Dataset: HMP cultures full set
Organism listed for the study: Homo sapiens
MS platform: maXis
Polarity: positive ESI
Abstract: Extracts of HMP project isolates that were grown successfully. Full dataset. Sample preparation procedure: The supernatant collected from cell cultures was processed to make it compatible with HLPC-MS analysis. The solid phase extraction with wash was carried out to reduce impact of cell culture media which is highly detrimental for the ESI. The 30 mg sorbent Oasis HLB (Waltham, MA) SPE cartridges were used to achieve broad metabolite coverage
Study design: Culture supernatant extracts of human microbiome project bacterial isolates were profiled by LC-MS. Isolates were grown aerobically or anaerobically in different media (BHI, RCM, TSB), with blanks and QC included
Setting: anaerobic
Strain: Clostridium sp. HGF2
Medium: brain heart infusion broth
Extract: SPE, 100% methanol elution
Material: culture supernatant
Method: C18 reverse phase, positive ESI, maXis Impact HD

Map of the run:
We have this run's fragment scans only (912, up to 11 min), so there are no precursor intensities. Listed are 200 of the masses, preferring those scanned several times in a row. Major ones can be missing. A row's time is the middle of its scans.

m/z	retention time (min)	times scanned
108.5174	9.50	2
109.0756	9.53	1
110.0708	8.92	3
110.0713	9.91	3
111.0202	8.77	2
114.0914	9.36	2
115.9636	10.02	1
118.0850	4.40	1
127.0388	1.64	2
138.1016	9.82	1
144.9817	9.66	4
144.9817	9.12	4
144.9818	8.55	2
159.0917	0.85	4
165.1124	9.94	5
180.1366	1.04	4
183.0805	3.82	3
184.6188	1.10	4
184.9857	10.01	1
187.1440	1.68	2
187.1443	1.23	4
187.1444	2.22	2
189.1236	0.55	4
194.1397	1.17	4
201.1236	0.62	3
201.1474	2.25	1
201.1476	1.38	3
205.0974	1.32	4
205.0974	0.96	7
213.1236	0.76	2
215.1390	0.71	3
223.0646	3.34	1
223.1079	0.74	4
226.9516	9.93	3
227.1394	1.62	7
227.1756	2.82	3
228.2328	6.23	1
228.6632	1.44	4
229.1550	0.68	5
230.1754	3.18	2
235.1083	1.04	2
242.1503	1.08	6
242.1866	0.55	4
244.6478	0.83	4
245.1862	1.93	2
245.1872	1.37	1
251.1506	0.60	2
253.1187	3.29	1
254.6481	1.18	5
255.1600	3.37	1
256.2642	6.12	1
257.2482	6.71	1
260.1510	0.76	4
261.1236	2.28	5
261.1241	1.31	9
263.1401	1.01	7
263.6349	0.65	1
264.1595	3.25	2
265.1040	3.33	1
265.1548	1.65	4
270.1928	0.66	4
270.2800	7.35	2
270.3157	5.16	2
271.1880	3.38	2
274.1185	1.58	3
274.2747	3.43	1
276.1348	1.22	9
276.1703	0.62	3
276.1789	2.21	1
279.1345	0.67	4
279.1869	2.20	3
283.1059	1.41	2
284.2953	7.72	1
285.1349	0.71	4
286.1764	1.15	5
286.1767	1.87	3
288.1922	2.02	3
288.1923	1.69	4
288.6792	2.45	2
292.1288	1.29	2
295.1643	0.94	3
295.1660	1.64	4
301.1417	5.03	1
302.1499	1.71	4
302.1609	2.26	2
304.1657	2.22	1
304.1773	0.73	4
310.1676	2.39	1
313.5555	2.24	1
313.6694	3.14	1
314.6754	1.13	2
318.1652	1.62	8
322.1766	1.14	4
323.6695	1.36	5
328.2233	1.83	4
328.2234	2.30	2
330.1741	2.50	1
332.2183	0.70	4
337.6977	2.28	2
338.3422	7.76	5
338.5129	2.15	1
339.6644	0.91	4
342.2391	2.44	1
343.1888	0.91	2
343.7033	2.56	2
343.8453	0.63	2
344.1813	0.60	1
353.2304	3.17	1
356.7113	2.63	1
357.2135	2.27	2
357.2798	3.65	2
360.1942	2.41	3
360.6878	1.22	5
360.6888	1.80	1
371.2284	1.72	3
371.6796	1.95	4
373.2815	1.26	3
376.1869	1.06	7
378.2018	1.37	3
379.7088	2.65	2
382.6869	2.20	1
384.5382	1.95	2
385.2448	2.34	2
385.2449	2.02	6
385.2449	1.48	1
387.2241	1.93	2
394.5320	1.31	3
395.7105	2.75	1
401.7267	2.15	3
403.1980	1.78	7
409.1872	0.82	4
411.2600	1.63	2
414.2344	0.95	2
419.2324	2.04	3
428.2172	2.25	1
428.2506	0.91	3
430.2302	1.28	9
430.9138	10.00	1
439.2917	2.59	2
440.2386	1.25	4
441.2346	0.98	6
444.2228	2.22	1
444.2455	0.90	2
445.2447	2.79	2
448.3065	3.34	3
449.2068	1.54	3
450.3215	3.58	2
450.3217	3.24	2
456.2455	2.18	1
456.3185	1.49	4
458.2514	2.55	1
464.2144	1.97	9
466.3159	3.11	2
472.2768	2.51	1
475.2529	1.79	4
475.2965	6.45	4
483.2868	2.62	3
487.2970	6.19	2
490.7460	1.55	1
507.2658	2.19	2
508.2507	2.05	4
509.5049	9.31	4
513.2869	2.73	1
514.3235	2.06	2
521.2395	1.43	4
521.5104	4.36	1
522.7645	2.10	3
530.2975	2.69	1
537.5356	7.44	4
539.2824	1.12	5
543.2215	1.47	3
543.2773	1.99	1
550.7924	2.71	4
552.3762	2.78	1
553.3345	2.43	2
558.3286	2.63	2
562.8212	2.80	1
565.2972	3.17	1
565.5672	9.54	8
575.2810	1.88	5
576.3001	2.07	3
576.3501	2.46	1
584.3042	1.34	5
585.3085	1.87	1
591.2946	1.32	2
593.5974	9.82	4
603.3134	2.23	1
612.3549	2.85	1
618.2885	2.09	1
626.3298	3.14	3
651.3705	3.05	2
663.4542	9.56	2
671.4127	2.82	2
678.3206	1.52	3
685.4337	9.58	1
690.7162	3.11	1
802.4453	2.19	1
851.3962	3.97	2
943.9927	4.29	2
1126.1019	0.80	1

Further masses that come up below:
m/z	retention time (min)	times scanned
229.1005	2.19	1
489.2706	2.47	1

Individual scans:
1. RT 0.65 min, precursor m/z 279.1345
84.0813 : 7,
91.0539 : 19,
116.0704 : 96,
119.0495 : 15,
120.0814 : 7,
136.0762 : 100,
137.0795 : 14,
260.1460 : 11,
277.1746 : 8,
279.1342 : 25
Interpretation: Formula C14H18N2O4, ion [M+H]+. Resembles tyrosyl-proline (NC(Cc1ccc(O)cc1)C(=O)N1CCCC1C(=O)O) but not peak for peak; possibly an isomer. Class: Organic acids and derivatives / Carboxylic acids and derivatives.
Fragment ions: 84.0813 C5H10N+; 91.0539 C7H7+; 116.0704 C5H10NO2+; 119.0495 C8H7O+; 136.0762 C8H10NO+; 279.1342 C14H19N2O4+ (precursor)

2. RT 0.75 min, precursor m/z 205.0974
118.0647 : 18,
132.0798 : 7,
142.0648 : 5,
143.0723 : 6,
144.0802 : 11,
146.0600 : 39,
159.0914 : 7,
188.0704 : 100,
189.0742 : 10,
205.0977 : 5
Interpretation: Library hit: Tryptophan; C11H12N2O2; [M+H]+; c1(CC(N)C(=O)O)c[nH]c2ccccc12. Alternative with the same formula: O=C(O)CNCc1c[nH]c2ccccc12. Compound class: Indoles and derivatives.
Fragment ions: 118.0647 C8H8N+ (C3H5NO2 lost); 132.0798 C9H10N+ (C2H3NO2 lost); 142.0648 C10H8N+ (CH5NO2 lost); 144.0802 C10H10N+ (CH3NO2 lost); 146.0600 C9H8NO+ (C2H5NO lost); 159.0914 C10H11N2+ (CH2O2 lost); 188.0704 C11H10NO2+ (NH3 lost); 205.0977 C11H13N2O2+ (precursor)

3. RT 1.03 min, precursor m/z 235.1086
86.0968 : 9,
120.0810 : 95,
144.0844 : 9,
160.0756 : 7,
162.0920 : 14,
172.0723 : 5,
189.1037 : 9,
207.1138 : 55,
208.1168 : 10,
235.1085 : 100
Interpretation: [M+H]+ of C12H14N2O3; a weak lead is CYCLO(-PHE-SER), O=C1NC(Cc2ccccc2)C(=O)NC1CO or something close to it. Estimated probability 0.58. Likely class: Carboxylic acids and derivatives.
Fragment ions: 160.0756 C10H10NO+ (C2H5NO2 lost); 162.0920 C10H12NO+ (C2H3NO2 lost); 207.1138 C11H15N2O2+ (CO lost); 235.1085 C12H15N2O3+ (precursor)

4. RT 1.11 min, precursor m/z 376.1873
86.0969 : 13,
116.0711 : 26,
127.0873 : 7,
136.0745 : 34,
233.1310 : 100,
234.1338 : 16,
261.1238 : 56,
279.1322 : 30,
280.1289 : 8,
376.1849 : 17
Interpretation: Likely Pro-Tyr-Pro, O=C(NC(Cc1ccc(O)cc1)C(=O)N1CCCC1C(=O)O)C1CCCN1 or a close isomer (C19H25N3O5, [M+H]+). Estimated probability 0.71.
Fragment ions: 86.0969 C5H12N+; 116.0711 C5H10NO2+; 127.0873 C6H11N2O+; 136.0745 C8H10NO+; 233.1310 C18H17+; 261.1238 C14H17N2O3+; 279.1322 C14H19N2O4+ (C5H7NO lost); 280.1289 C13H18N3O4+ (C6H8O lost); 376.1849 C19H26N3O5+ (precursor)

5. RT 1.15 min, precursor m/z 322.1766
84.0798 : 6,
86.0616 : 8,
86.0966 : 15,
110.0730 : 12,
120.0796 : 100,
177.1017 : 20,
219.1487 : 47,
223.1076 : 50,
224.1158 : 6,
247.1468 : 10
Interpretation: Likely Val-Phe-Gly, CC(C)C(N)C(=O)NC(Cc1ccccc1)C(=O)NCC(=O)O or a close isomer (C16H23N3O4, [M+H]+). Estimated probability 0.79. Likely class: Polypeptides.
Fragment ions: 84.0798 C5H10N+; 86.0966 C5H12N+; 177.1017 C10H13N2O+; 219.1487 C13H19N2O+; 223.1076 C11H15N2O3+ (C5H9NO lost)

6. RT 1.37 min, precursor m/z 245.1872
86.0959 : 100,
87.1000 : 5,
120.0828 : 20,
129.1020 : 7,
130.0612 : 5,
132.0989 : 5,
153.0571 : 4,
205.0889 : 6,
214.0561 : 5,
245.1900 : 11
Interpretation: Likely H-Ile-Leu-OH, CCC(C)C(N)C(=O)NC(CC(C)C)C(=O)O or a close isomer (C12H24N2O3, [M+H]+). Estimated probability 0.73. Likely class: Carboxylic acids and derivatives.
Fragment ions: 86.0959 C5H12N+; 129.1020 C6H13N2O+

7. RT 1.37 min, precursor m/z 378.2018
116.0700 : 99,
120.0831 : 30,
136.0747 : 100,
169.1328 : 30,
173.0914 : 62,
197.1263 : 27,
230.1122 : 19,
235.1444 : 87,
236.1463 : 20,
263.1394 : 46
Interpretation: [M+H]+ of C19H27N3O5; a weak lead is Tyr-Val-Pro, CC(C)C(NC(=O)C(N)Cc1ccc(O)cc1)C(=O)N1CCCC1C(=O)O or something close to it. Estimated probability 0.65. Likely class: Carboxylic acids and derivatives.
Fragment ions: 116.0700 C5H10NO2+; 136.0747 C8H10NO+; 169.1328 C9H17N2O+; 173.0914 C7H13N2O3+; 230.1122 C9H16N3O4+; 235.1444 C13H19N2O2+; 263.1394 C14H19N2O3+

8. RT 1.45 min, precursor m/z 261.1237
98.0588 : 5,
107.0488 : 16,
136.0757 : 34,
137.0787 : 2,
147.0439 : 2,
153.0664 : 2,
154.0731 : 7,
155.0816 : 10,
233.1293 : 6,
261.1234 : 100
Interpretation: Formula C14H16N2O3, ion [M+H]+. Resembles cyclo(tyrosyl-prolyl) (O=C1C(Cc2ccc(O)cc2)N=C(O)C2CCCN12) but not peak for peak; possibly an isomer. Compound class: Organic acids and derivatives / Carboxylic acids and derivatives.
Fragment ions: 98.0588 C5H8NO+; 107.0488 C7H7O+; 136.0757 C8H10NO+; 147.0439 C9H7O2+; 153.0664 C7H9N2O2+; 154.0731 C7H10N2O2+•; 155.0816 C7H11N2O2+; 233.1293 C13H17N2O2+ (CO lost); 261.1234 C14H17N2O3+ (precursor)

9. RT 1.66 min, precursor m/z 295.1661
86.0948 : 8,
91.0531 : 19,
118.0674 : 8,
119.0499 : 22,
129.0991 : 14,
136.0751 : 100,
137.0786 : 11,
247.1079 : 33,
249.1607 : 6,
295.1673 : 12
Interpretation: Likely H-Tyr-Leu-OH, CC(C)CC(NC(=O)C(N)Cc1ccc(O)cc1)C(=O)O or a close isomer (C15H22N2O4, [M+H]+). Estimated probability 0.82. Likely class: Carboxylic acids and derivatives.
Fragment ions: 91.0531 C7H7+; 119.0499 C8H7O+; 136.0751 C8H10NO+; 247.1079 C13H15N2O3+; 249.1607 C14H21N2O2+ (CH2O2 lost); 295.1673 C15H23N2O4+ (precursor)

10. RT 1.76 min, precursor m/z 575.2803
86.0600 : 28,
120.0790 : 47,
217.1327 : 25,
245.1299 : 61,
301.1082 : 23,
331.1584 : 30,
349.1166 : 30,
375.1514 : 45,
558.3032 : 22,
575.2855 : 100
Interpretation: [M+H]+ of C27H38N6O8; a weak lead is NC(=O)CCC(NC(=O)C1CCCN1C(=O)C1CCCN1C(=O)C(N)Cc1ccccc1)C(=O)NC(CO)C(=O)O or something close to it. Estimated probability 0.69. Likely class: Polypeptides. This scan alone may not settle the call.
Fragment ions: 86.0600 C4H8NO+; 217.1327 C13H17N2O+; 245.1299 C19H17+; 349.1166 C17H19NO7+•; 575.2855 C27H39N6O8+ (precursor)

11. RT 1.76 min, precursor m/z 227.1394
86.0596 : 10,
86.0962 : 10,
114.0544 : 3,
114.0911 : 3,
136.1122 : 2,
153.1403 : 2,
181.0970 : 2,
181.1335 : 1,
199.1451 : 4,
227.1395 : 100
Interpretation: [M+H]+, C11H18N2O3, CC(C)CC1NC(=O)C2CC(O)CN2C1=O, cyclo(L-Leu-L-4-Hyp) [level 2] Stereochemistry is not determined. Belongs to Organic acids and derivatives > Carboxylic acids and derivatives.
Fragment ions: 86.0596 C4H8NO+; 86.0962 C5H12N+; 114.0544 C5H8NO2+; 114.0911 C6H12NO+; 136.1122 C9H14N+ (C2H5NO3 lost); 181.1335 C10H17N2O+ (CH2O2 lost); 227.1395 C11H19N2O3+ (precursor)

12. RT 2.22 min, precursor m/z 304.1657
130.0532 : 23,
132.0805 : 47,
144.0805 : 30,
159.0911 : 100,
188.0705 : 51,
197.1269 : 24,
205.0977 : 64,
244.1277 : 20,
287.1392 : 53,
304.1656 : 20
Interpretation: [M+H]+ of C16H21N3O3; a weak lead is tryptophylvaline, CC(C)C(NC(=O)C(N)Cc1c[nH]c2ccccc12)C(=O)O or something close to it. Estimated probability 0.54. Likely class: Carboxylic acids and derivatives.
Fragment ions: 130.0532 C8H6N2+•; 132.0805 C9H10N+; 144.0805 C10H10N+; 159.0911 C10H11N2+; 188.0705 C11H10NO2+; 197.1269 C10H17N2O2+; 205.0977 C11H13N2O2+ (C5H9NO lost); 287.1392 C16H19N2O3+ (NH3 lost); 304.1656 C16H22N3O3+ (precursor)

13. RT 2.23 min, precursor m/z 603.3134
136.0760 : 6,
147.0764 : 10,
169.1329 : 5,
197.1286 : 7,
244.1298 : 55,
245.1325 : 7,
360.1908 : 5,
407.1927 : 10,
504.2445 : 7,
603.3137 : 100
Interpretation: Likely CC(C)C(N)C(=O)N1CCCC1C(=O)NC(Cc1ccc(O)cc1)C(=O)N1CCCC1C(=O)NC(CCC(N)=O)C(=O)O or a close isomer (C29H42N6O8, [M+H]+). Estimated probability 0.77. Likely class: Polypeptides.
Fragment ions: 136.0760 C8H10NO+; 147.0764 C5H11N2O3+; 169.1329 C9H17N2O+; 197.1286 C10H17N2O2+; 360.1908 C19H26N3O4+; 504.2445 C24H34N5O7+ (C5H9NO lost); 603.3137 C29H43N6O8+ (precursor)

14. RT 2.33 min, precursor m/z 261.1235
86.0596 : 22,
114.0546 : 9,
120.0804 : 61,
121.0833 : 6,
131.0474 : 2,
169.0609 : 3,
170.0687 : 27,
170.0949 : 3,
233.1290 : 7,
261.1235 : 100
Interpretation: [M+H]+ of C14H16N2O3. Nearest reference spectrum cyclo(Phe-4-Hyp), O=C1NC(Cc2ccccc2)C(=O)N2CC(O)CC12; the fit is partial, so an isomer is as likely. Belongs to Carboxylic acids and derivatives.
Fragment ions: 114.0546 C5H8NO2+; 170.0687 C7H10N2O3+•; 233.1290 C13H17N2O2+ (CO lost); 261.1235 C14H17N2O3+ (precursor)

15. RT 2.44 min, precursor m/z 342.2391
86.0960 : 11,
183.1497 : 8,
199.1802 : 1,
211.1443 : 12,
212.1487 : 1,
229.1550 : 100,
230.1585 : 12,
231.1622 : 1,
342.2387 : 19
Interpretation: diprotin A, CCC(C)C(N)C(=O)N1CCCC1C(=O)NC(C(=O)O)C(C)CC or a close isomer (C17H31N3O4, [M+H]+). Estimated probability 0.98. Likely class: Carboxylic acids and derivatives.
Fragment ions: 86.0960 C5H12N+; 183.1497 C10H19N2O+; 211.1443 C11H19N2O2+; 229.1550 C11H21N2O3+; 342.2387 C17H32N3O4+ (precursor)
Chance of each structure for C17H31N3O4 [M+H]+: diprotin A, CCC(C)C(N)C(=O)N1CCCC1C(=O)NC(C(=O)O)C(C)CC: 0.20; Leu-Pro-Ile, CCC(C)C(NC(=O)C1CCCN1C(=O)C(N)CC(C)C)C(=O)O: 0.07; Ile-Pro-Leu, CCC(C)C(N)C(=O)N1CCCC1C(=O)NC(CC(C)C)C(=O)O: 0.06; Leu-Pro-Leu, CC(C)CC(N)C(=O)N1CCCC1C(=O)NC(CC(C)C)C(=O)O: 0.05; not listed: 0.62

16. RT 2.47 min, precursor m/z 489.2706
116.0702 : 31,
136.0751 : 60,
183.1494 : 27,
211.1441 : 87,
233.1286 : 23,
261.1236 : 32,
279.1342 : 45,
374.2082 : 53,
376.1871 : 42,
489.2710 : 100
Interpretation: [M+H]+ of C25H36N4O6; a weak lead is CC(C)CC(N)C(=O)N1CCCC1C(=O)NC(Cc1ccc(O)cc1)C(=O)N1CCCC1C(=O)O or something close to it. Estimated probability 0.52. Likely class: Polypeptides.
Fragment ions: 116.0702 C5H10NO2+; 136.0751 C8H10NO+; 183.1494 C10H19N2O+; 211.1441 C11H19N2O2+; 233.1286 C13H17N2O2+; 261.1236 C14H17N2O3+; 279.1342 C14H19N2O4+; 374.2082 C20H28N3O4+; 489.2710 C25H37N4O6+ (precursor)
Chance of each structure for C25H36N4O6 [M+H]+: CC(C)CC(N)C(=O)N1CCCC1C(=O)NC(Cc1ccc(O)cc1)C(=O)N1CCCC1C(=O)O: 0.34; CCC(C)C(N)C(=O)N1CCCC1C(=O)NC(Cc1ccc(O)cc1)C(=O)N1CCCC1C(=O)O (in silico): 0.06; not listed: 0.60

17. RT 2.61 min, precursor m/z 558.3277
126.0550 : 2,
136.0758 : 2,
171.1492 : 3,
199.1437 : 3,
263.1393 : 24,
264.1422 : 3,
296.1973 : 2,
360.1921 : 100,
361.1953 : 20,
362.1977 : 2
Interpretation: Likely CC(C)C(N)C(=O)NC(C(=O)N1CCCC1C(=O)N1CCCC1C(=O)NC(Cc1ccccc1)C(=O)O)C(C)C or a close isomer (C29H43N5O6, [M+H]+). Estimated probability 0.78. Likely class: Polypeptides.
Fragment ions: 263.1393 C14H19N2O3+; 360.1921 C19H26N3O4+

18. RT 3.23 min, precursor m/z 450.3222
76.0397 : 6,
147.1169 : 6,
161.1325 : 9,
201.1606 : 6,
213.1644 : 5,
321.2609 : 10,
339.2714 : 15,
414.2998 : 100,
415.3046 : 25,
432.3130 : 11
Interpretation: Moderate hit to Glycoursodeoxycholic acid, CC(CCC(=O)NCC(=O)O)C1CCC2C3C(O)CC4CC(O)CCC4(C)C3CCC12C; C26H43NO5 as [M+H]+. The formula is firmer than the structure. Could also be glycodeoxycholic acid (CC(CCC(=O)NCC(=O)O)C1CCC2C3CCC4CC(O)CCC4(C)C3CC(O)C12C). Class: Lipids and lipid-like molecules > Steroids and steroid derivatives.
Fragment ions: 147.1169 C11H15+; 161.1325 C12H17+; 213.1644 C16H21+; 321.2609 C17H37O5+; 414.2998 C26H40NO3+ (2 H2O lost)

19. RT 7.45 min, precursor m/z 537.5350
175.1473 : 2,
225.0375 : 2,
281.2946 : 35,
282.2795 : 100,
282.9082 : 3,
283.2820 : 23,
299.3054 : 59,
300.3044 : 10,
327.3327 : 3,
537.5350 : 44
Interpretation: [M+H]+ of C34H68N2O2; a weak lead is N-[2-(hexadecanoylamino)ethyl]hexadecanamide, CCCCCCCCCCCCCCCC(=O)NCCNC(=O)CCCCCCCCCCCCCCC or something close to it. Estimated probability 0.66. Likely class: Fatty Acyls.
Fragment ions: 281.2946 C18H37N2+; 282.2795 C18H36NO+; 299.3054 C18H39N2O+; 537.5350 C34H69N2O2+ (precursor)

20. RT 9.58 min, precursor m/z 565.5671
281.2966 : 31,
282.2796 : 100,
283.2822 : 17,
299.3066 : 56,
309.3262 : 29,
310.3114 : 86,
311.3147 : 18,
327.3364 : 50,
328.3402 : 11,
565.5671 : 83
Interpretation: Likely N-[2-(hexadecanoylamino)ethyl]octadecanamide, CCCCCCCCCCCCCCCCCC(=O)NCCNC(=O)CCCCCCCCCCCCCCC or a close isomer (C36H72N2O2, [M+H]+). Estimated probability 0.73. Likely class: Fatty Acyls.
Fragment ions: 282.2796 C18H36NO+; 299.3066 C18H39N2O+; 309.3262 C20H41N2+; 310.3114 C20H40NO+; 327.3364 C20H43N2O+; 565.5671 C36H73N2O2+ (precursor)

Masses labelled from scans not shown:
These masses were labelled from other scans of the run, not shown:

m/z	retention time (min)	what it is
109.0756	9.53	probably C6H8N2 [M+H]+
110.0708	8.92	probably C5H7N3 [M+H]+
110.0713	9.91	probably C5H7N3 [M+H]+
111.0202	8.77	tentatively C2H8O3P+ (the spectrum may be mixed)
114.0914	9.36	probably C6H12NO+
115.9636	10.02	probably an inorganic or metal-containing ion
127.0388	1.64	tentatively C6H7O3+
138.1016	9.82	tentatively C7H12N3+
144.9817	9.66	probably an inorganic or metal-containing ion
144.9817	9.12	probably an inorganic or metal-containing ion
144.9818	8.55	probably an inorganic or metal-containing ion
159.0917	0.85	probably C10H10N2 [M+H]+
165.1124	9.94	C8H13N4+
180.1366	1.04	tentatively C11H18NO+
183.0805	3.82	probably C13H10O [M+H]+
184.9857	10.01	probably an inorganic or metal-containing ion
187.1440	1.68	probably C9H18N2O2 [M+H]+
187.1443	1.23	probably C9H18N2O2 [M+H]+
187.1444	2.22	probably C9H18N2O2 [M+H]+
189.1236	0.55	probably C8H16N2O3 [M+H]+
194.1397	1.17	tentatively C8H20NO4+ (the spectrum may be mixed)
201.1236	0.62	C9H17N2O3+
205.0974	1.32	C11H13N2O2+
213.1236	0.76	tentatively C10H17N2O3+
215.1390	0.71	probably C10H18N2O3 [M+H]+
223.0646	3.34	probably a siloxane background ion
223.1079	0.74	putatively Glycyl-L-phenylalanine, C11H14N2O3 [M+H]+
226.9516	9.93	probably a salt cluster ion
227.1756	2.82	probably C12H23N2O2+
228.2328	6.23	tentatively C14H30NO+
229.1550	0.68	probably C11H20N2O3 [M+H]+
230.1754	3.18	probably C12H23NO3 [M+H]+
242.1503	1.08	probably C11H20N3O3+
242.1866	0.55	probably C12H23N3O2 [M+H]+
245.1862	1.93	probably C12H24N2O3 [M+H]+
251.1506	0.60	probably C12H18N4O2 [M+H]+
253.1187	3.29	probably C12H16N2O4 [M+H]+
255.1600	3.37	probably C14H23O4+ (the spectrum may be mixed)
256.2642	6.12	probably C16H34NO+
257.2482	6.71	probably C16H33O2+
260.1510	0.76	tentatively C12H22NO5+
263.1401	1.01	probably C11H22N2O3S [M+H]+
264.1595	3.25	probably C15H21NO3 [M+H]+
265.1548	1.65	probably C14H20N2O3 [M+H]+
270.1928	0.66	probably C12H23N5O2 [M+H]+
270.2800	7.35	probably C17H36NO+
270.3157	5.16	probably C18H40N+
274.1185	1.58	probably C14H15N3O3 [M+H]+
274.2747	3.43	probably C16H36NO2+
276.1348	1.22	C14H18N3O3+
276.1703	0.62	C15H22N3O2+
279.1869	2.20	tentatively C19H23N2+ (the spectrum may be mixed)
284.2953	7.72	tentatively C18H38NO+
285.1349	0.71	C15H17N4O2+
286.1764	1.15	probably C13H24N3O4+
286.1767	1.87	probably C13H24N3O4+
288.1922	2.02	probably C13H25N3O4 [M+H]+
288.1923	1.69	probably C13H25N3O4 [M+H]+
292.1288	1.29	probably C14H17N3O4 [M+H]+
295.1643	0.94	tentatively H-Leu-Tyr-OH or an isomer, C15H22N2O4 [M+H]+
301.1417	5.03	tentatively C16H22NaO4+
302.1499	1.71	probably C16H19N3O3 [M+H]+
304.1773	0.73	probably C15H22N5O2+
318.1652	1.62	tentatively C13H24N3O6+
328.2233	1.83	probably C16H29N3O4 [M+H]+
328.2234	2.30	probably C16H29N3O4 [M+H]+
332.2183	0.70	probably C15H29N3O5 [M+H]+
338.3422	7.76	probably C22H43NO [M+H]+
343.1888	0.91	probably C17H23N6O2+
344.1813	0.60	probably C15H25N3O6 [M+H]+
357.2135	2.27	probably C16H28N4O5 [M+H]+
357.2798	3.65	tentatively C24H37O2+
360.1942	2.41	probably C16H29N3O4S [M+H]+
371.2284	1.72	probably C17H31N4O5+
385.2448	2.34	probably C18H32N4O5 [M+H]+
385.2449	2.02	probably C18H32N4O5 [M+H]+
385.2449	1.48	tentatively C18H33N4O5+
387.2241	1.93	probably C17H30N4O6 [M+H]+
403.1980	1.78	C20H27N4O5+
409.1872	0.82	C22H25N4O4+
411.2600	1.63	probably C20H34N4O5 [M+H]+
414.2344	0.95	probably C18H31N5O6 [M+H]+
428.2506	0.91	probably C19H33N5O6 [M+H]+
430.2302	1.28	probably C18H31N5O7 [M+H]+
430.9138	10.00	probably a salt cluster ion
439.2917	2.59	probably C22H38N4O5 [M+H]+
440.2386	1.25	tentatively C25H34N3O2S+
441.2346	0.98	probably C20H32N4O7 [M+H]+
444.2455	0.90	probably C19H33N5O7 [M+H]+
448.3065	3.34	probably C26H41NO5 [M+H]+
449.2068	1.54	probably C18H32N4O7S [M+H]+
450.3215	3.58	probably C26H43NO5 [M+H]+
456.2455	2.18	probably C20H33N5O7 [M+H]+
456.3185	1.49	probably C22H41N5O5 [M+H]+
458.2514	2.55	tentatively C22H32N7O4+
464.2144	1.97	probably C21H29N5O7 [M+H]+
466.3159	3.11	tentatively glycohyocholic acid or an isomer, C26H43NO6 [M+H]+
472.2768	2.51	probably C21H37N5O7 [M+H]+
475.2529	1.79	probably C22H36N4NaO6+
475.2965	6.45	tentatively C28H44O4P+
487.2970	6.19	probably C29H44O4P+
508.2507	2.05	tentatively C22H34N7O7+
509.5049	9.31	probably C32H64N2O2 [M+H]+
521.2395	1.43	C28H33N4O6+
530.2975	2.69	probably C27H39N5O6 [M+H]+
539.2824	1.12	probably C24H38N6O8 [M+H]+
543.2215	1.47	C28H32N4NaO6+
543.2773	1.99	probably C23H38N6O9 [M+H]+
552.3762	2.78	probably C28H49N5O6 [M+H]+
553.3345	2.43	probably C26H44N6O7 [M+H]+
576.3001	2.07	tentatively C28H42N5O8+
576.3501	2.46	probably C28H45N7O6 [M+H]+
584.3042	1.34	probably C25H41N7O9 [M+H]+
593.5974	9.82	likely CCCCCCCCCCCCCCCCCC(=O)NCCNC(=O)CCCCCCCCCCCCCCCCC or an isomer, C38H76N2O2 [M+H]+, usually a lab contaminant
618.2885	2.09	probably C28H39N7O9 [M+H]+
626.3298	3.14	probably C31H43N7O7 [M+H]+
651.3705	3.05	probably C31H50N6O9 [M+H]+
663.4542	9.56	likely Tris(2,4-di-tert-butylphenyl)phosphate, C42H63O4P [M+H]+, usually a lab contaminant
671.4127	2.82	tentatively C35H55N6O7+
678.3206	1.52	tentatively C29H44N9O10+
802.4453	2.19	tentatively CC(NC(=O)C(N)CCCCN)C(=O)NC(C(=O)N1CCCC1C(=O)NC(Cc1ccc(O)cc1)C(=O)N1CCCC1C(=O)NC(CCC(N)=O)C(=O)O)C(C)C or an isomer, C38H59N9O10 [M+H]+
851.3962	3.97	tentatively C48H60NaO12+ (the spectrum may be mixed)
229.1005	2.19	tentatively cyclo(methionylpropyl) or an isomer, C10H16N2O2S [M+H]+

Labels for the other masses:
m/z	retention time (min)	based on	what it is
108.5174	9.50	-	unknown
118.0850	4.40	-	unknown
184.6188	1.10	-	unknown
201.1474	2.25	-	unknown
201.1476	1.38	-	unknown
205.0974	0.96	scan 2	putatively Tryptophan or an isomer, C11H12N2O2 [M+H]+
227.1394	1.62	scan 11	putatively cyclo(L-Leu-L-4-Hyp) or an isomer, C11H18N2O3 [M+H]+
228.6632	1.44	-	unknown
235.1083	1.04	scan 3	tentatively CYCLO(-PHE-SER) or an isomer, C12H14N2O3 [M+H]+
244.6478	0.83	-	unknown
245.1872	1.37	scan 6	likely H-Ile-Leu-OH or an isomer, C12H24N2O3 [M+H]+
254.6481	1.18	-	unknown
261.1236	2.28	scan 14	tentatively cyclo(Phe-4-Hyp) or an isomer, C14H16N2O3 [M+H]+
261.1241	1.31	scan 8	tentatively cyclo(tyrosyl-prolyl) or an isomer, C14H16N2O3 [M+H]+
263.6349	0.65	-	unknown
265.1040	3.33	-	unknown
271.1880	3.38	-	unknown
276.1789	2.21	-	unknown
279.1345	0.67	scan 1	tentatively tyrosyl-proline or an isomer, C14H18N2O4 [M+H]+
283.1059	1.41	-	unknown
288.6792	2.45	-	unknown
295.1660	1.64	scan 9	likely H-Tyr-Leu-OH or an isomer, C15H22N2O4 [M+H]+
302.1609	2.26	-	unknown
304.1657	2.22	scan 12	tentatively tryptophylvaline or an isomer, C16H21N3O3 [M+H]+
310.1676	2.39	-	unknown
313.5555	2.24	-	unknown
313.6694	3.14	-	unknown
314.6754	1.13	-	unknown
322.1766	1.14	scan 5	likely Val-Phe-Gly or an isomer, C16H23N3O4 [M+H]+
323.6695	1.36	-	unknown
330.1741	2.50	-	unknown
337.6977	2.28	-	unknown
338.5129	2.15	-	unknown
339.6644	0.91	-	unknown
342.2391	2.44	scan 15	diprotin A or an isomer, C17H31N3O4 [M+H]+
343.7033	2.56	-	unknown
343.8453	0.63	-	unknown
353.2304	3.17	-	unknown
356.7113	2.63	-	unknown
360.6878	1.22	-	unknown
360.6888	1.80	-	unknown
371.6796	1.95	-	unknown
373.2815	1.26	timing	probably [2M+H]+ of the molecule that gives 187.1443 (C9H18N2O2)
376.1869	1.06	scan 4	likely Pro-Tyr-Pro or an isomer, C19H25N3O5 [M+H]+
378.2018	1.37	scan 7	tentatively Tyr-Val-Pro or an isomer, C19H27N3O5 [M+H]+
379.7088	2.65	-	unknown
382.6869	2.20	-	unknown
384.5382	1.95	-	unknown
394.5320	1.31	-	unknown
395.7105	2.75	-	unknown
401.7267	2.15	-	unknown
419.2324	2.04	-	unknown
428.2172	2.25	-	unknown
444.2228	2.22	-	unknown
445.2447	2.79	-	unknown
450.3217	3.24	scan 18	tentatively Glycoursodeoxycholic acid or an isomer, C26H43NO5 [M+H]+
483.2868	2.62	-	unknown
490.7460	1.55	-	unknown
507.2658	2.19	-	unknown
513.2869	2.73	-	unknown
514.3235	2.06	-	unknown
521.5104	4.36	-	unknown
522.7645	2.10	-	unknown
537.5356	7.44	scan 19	tentatively N-[2-(hexadecanoylamino)ethyl]hexadecanamide or an isomer, C34H68N2O2 [M+H]+, usually a lab contaminant
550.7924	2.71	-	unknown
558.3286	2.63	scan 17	likely CC(C)C(N)C(=O)NC(C(=O)N1CCCC1C(=O)N1CCCC1C(=O)NC(Cc1ccccc1)C(=O)O)C(C)C or an isomer, C29H43N5O6 [M+H]+
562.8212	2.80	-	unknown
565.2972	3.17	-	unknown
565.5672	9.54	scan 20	likely N-[2-(hexadecanoylamino)ethyl]octadecanamide or an isomer, C36H72N2O2 [M+H]+, usually a lab contaminant
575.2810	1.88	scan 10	tentatively NC(=O)CCC(NC(=O)C1CCCN1C(=O)C1CCCN1C(=O)C(N)Cc1ccccc1)C(=O)NC(CO)C(=O)O or an isomer, C27H38N6O8 [M+H]+
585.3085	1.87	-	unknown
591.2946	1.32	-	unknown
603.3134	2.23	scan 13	likely CC(C)C(N)C(=O)N1CCCC1C(=O)NC(Cc1ccc(O)cc1)C(=O)N1CCCC1C(=O)NC(CCC(N)=O)C(=O)O or an isomer, C29H42N6O8 [M+H]+
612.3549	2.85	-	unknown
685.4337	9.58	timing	probably [M+Na]+ of the molecule that gives 663.4542 (likely Tris(2,4-di-tert-butylphenyl)phosphate), usually a lab contaminant
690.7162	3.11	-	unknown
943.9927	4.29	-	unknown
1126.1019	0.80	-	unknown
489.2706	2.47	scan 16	tentatively CC(C)CC(N)C(=O)N1CCCC1C(=O)NC(Cc1ccc(O)cc1)C(=O)N1CCCC1C(=O)O or an isomer, C25H36N4O6 [M+H]+

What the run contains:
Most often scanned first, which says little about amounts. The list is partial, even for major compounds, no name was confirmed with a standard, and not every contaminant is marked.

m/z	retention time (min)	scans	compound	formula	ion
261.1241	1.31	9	tentatively cyclo(tyrosyl-prolyl) or an isomer	C14H16N2O3	[M+H]+
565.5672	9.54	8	likely N-[2-(hexadecanoylamino)ethyl]octadecanamide or an isomer, usually a lab contaminant	C36H72N2O2	[M+H]+
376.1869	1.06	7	likely Pro-Tyr-Pro or an isomer	C19H25N3O5	[M+H]+
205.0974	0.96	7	putatively Tryptophan or an isomer	C11H12N2O2	[M+H]+
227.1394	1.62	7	putatively cyclo(L-Leu-L-4-Hyp) or an isomer	C11H18N2O3	[M+H]+
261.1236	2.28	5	tentatively cyclo(Phe-4-Hyp) or an isomer	C14H16N2O3	[M+H]+
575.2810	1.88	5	tentatively NC(=O)CCC(NC(=O)C1CCCN1C(=O)C1CCCN1C(=O)C(N)Cc1ccccc1)C(=O)NC(CO)C(=O)O or an isomer	C27H38N6O8	[M+H]+
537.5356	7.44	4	tentatively N-[2-(hexadecanoylamino)ethyl]hexadecanamide or an isomer, usually a lab contaminant	C34H68N2O2	[M+H]+
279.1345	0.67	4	tentatively tyrosyl-proline or an isomer	C14H18N2O4	[M+H]+
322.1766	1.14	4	likely Val-Phe-Gly or an isomer	C16H23N3O4	[M+H]+
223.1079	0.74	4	putatively Glycyl-L-phenylalanine	C11H14N2O3	[M+H]+
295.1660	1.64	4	likely H-Tyr-Leu-OH or an isomer	C15H22N2O4	[M+H]+
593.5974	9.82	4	likely CCCCCCCCCCCCCCCCCC(=O)NCCNC(=O)CCCCCCCCCCCCCCCCC or an isomer, usually a lab contaminant	C38H76N2O2	[M+H]+
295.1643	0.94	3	tentatively H-Leu-Tyr-OH or an isomer	C15H22N2O4	[M+H]+
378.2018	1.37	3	tentatively Tyr-Val-Pro or an isomer	C19H27N3O5	[M+H]+
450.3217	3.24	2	tentatively Glycoursodeoxycholic acid or an isomer	C26H43NO5	[M+H]+
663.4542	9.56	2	likely Tris(2,4-di-tert-butylphenyl)phosphate, usually a lab contaminant	C42H63O4P	[M+H]+
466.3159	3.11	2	tentatively glycohyocholic acid or an isomer	C26H43NO6	[M+H]+
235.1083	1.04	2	tentatively CYCLO(-PHE-SER) or an isomer	C12H14N2O3	[M+H]+
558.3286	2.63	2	likely CC(C)C(N)C(=O)NC(C(=O)N1CCCC1C(=O)N1CCCC1C(=O)NC(Cc1ccccc1)C(=O)O)C(C)C or an isomer	C29H43N5O6	[M+H]+
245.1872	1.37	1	likely H-Ile-Leu-OH or an isomer	C12H24N2O3	[M+H]+
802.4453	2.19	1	tentatively CC(NC(=O)C(N)CCCCN)C(=O)NC(C(=O)N1CCCC1C(=O)NC(Cc1ccc(O)cc1)C(=O)N1CCCC1C(=O)NC(CCC(N)=O)C(=O)O)C(C)C or an isomer	C38H59N9O10	[M+H]+
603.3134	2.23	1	likely CC(C)C(N)C(=O)N1CCCC1C(=O)NC(Cc1ccc(O)cc1)C(=O)N1CCCC1C(=O)NC(CCC(N)=O)C(=O)O or an isomer	C29H42N6O8	[M+H]+
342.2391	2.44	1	diprotin A or an isomer	C17H31N3O4	[M+H]+
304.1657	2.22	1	tentatively tryptophylvaline or an isomer	C16H21N3O3	[M+H]+
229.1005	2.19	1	tentatively cyclo(methionylpropyl) or an isomer	C10H16N2O2S	[M+H]+
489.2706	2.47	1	tentatively CC(C)CC(N)C(=O)N1CCCC1C(=O)NC(Cc1ccc(O)cc1)C(=O)N1CCCC1C(=O)O or an isomer	C25H36N4O6	[M+H]+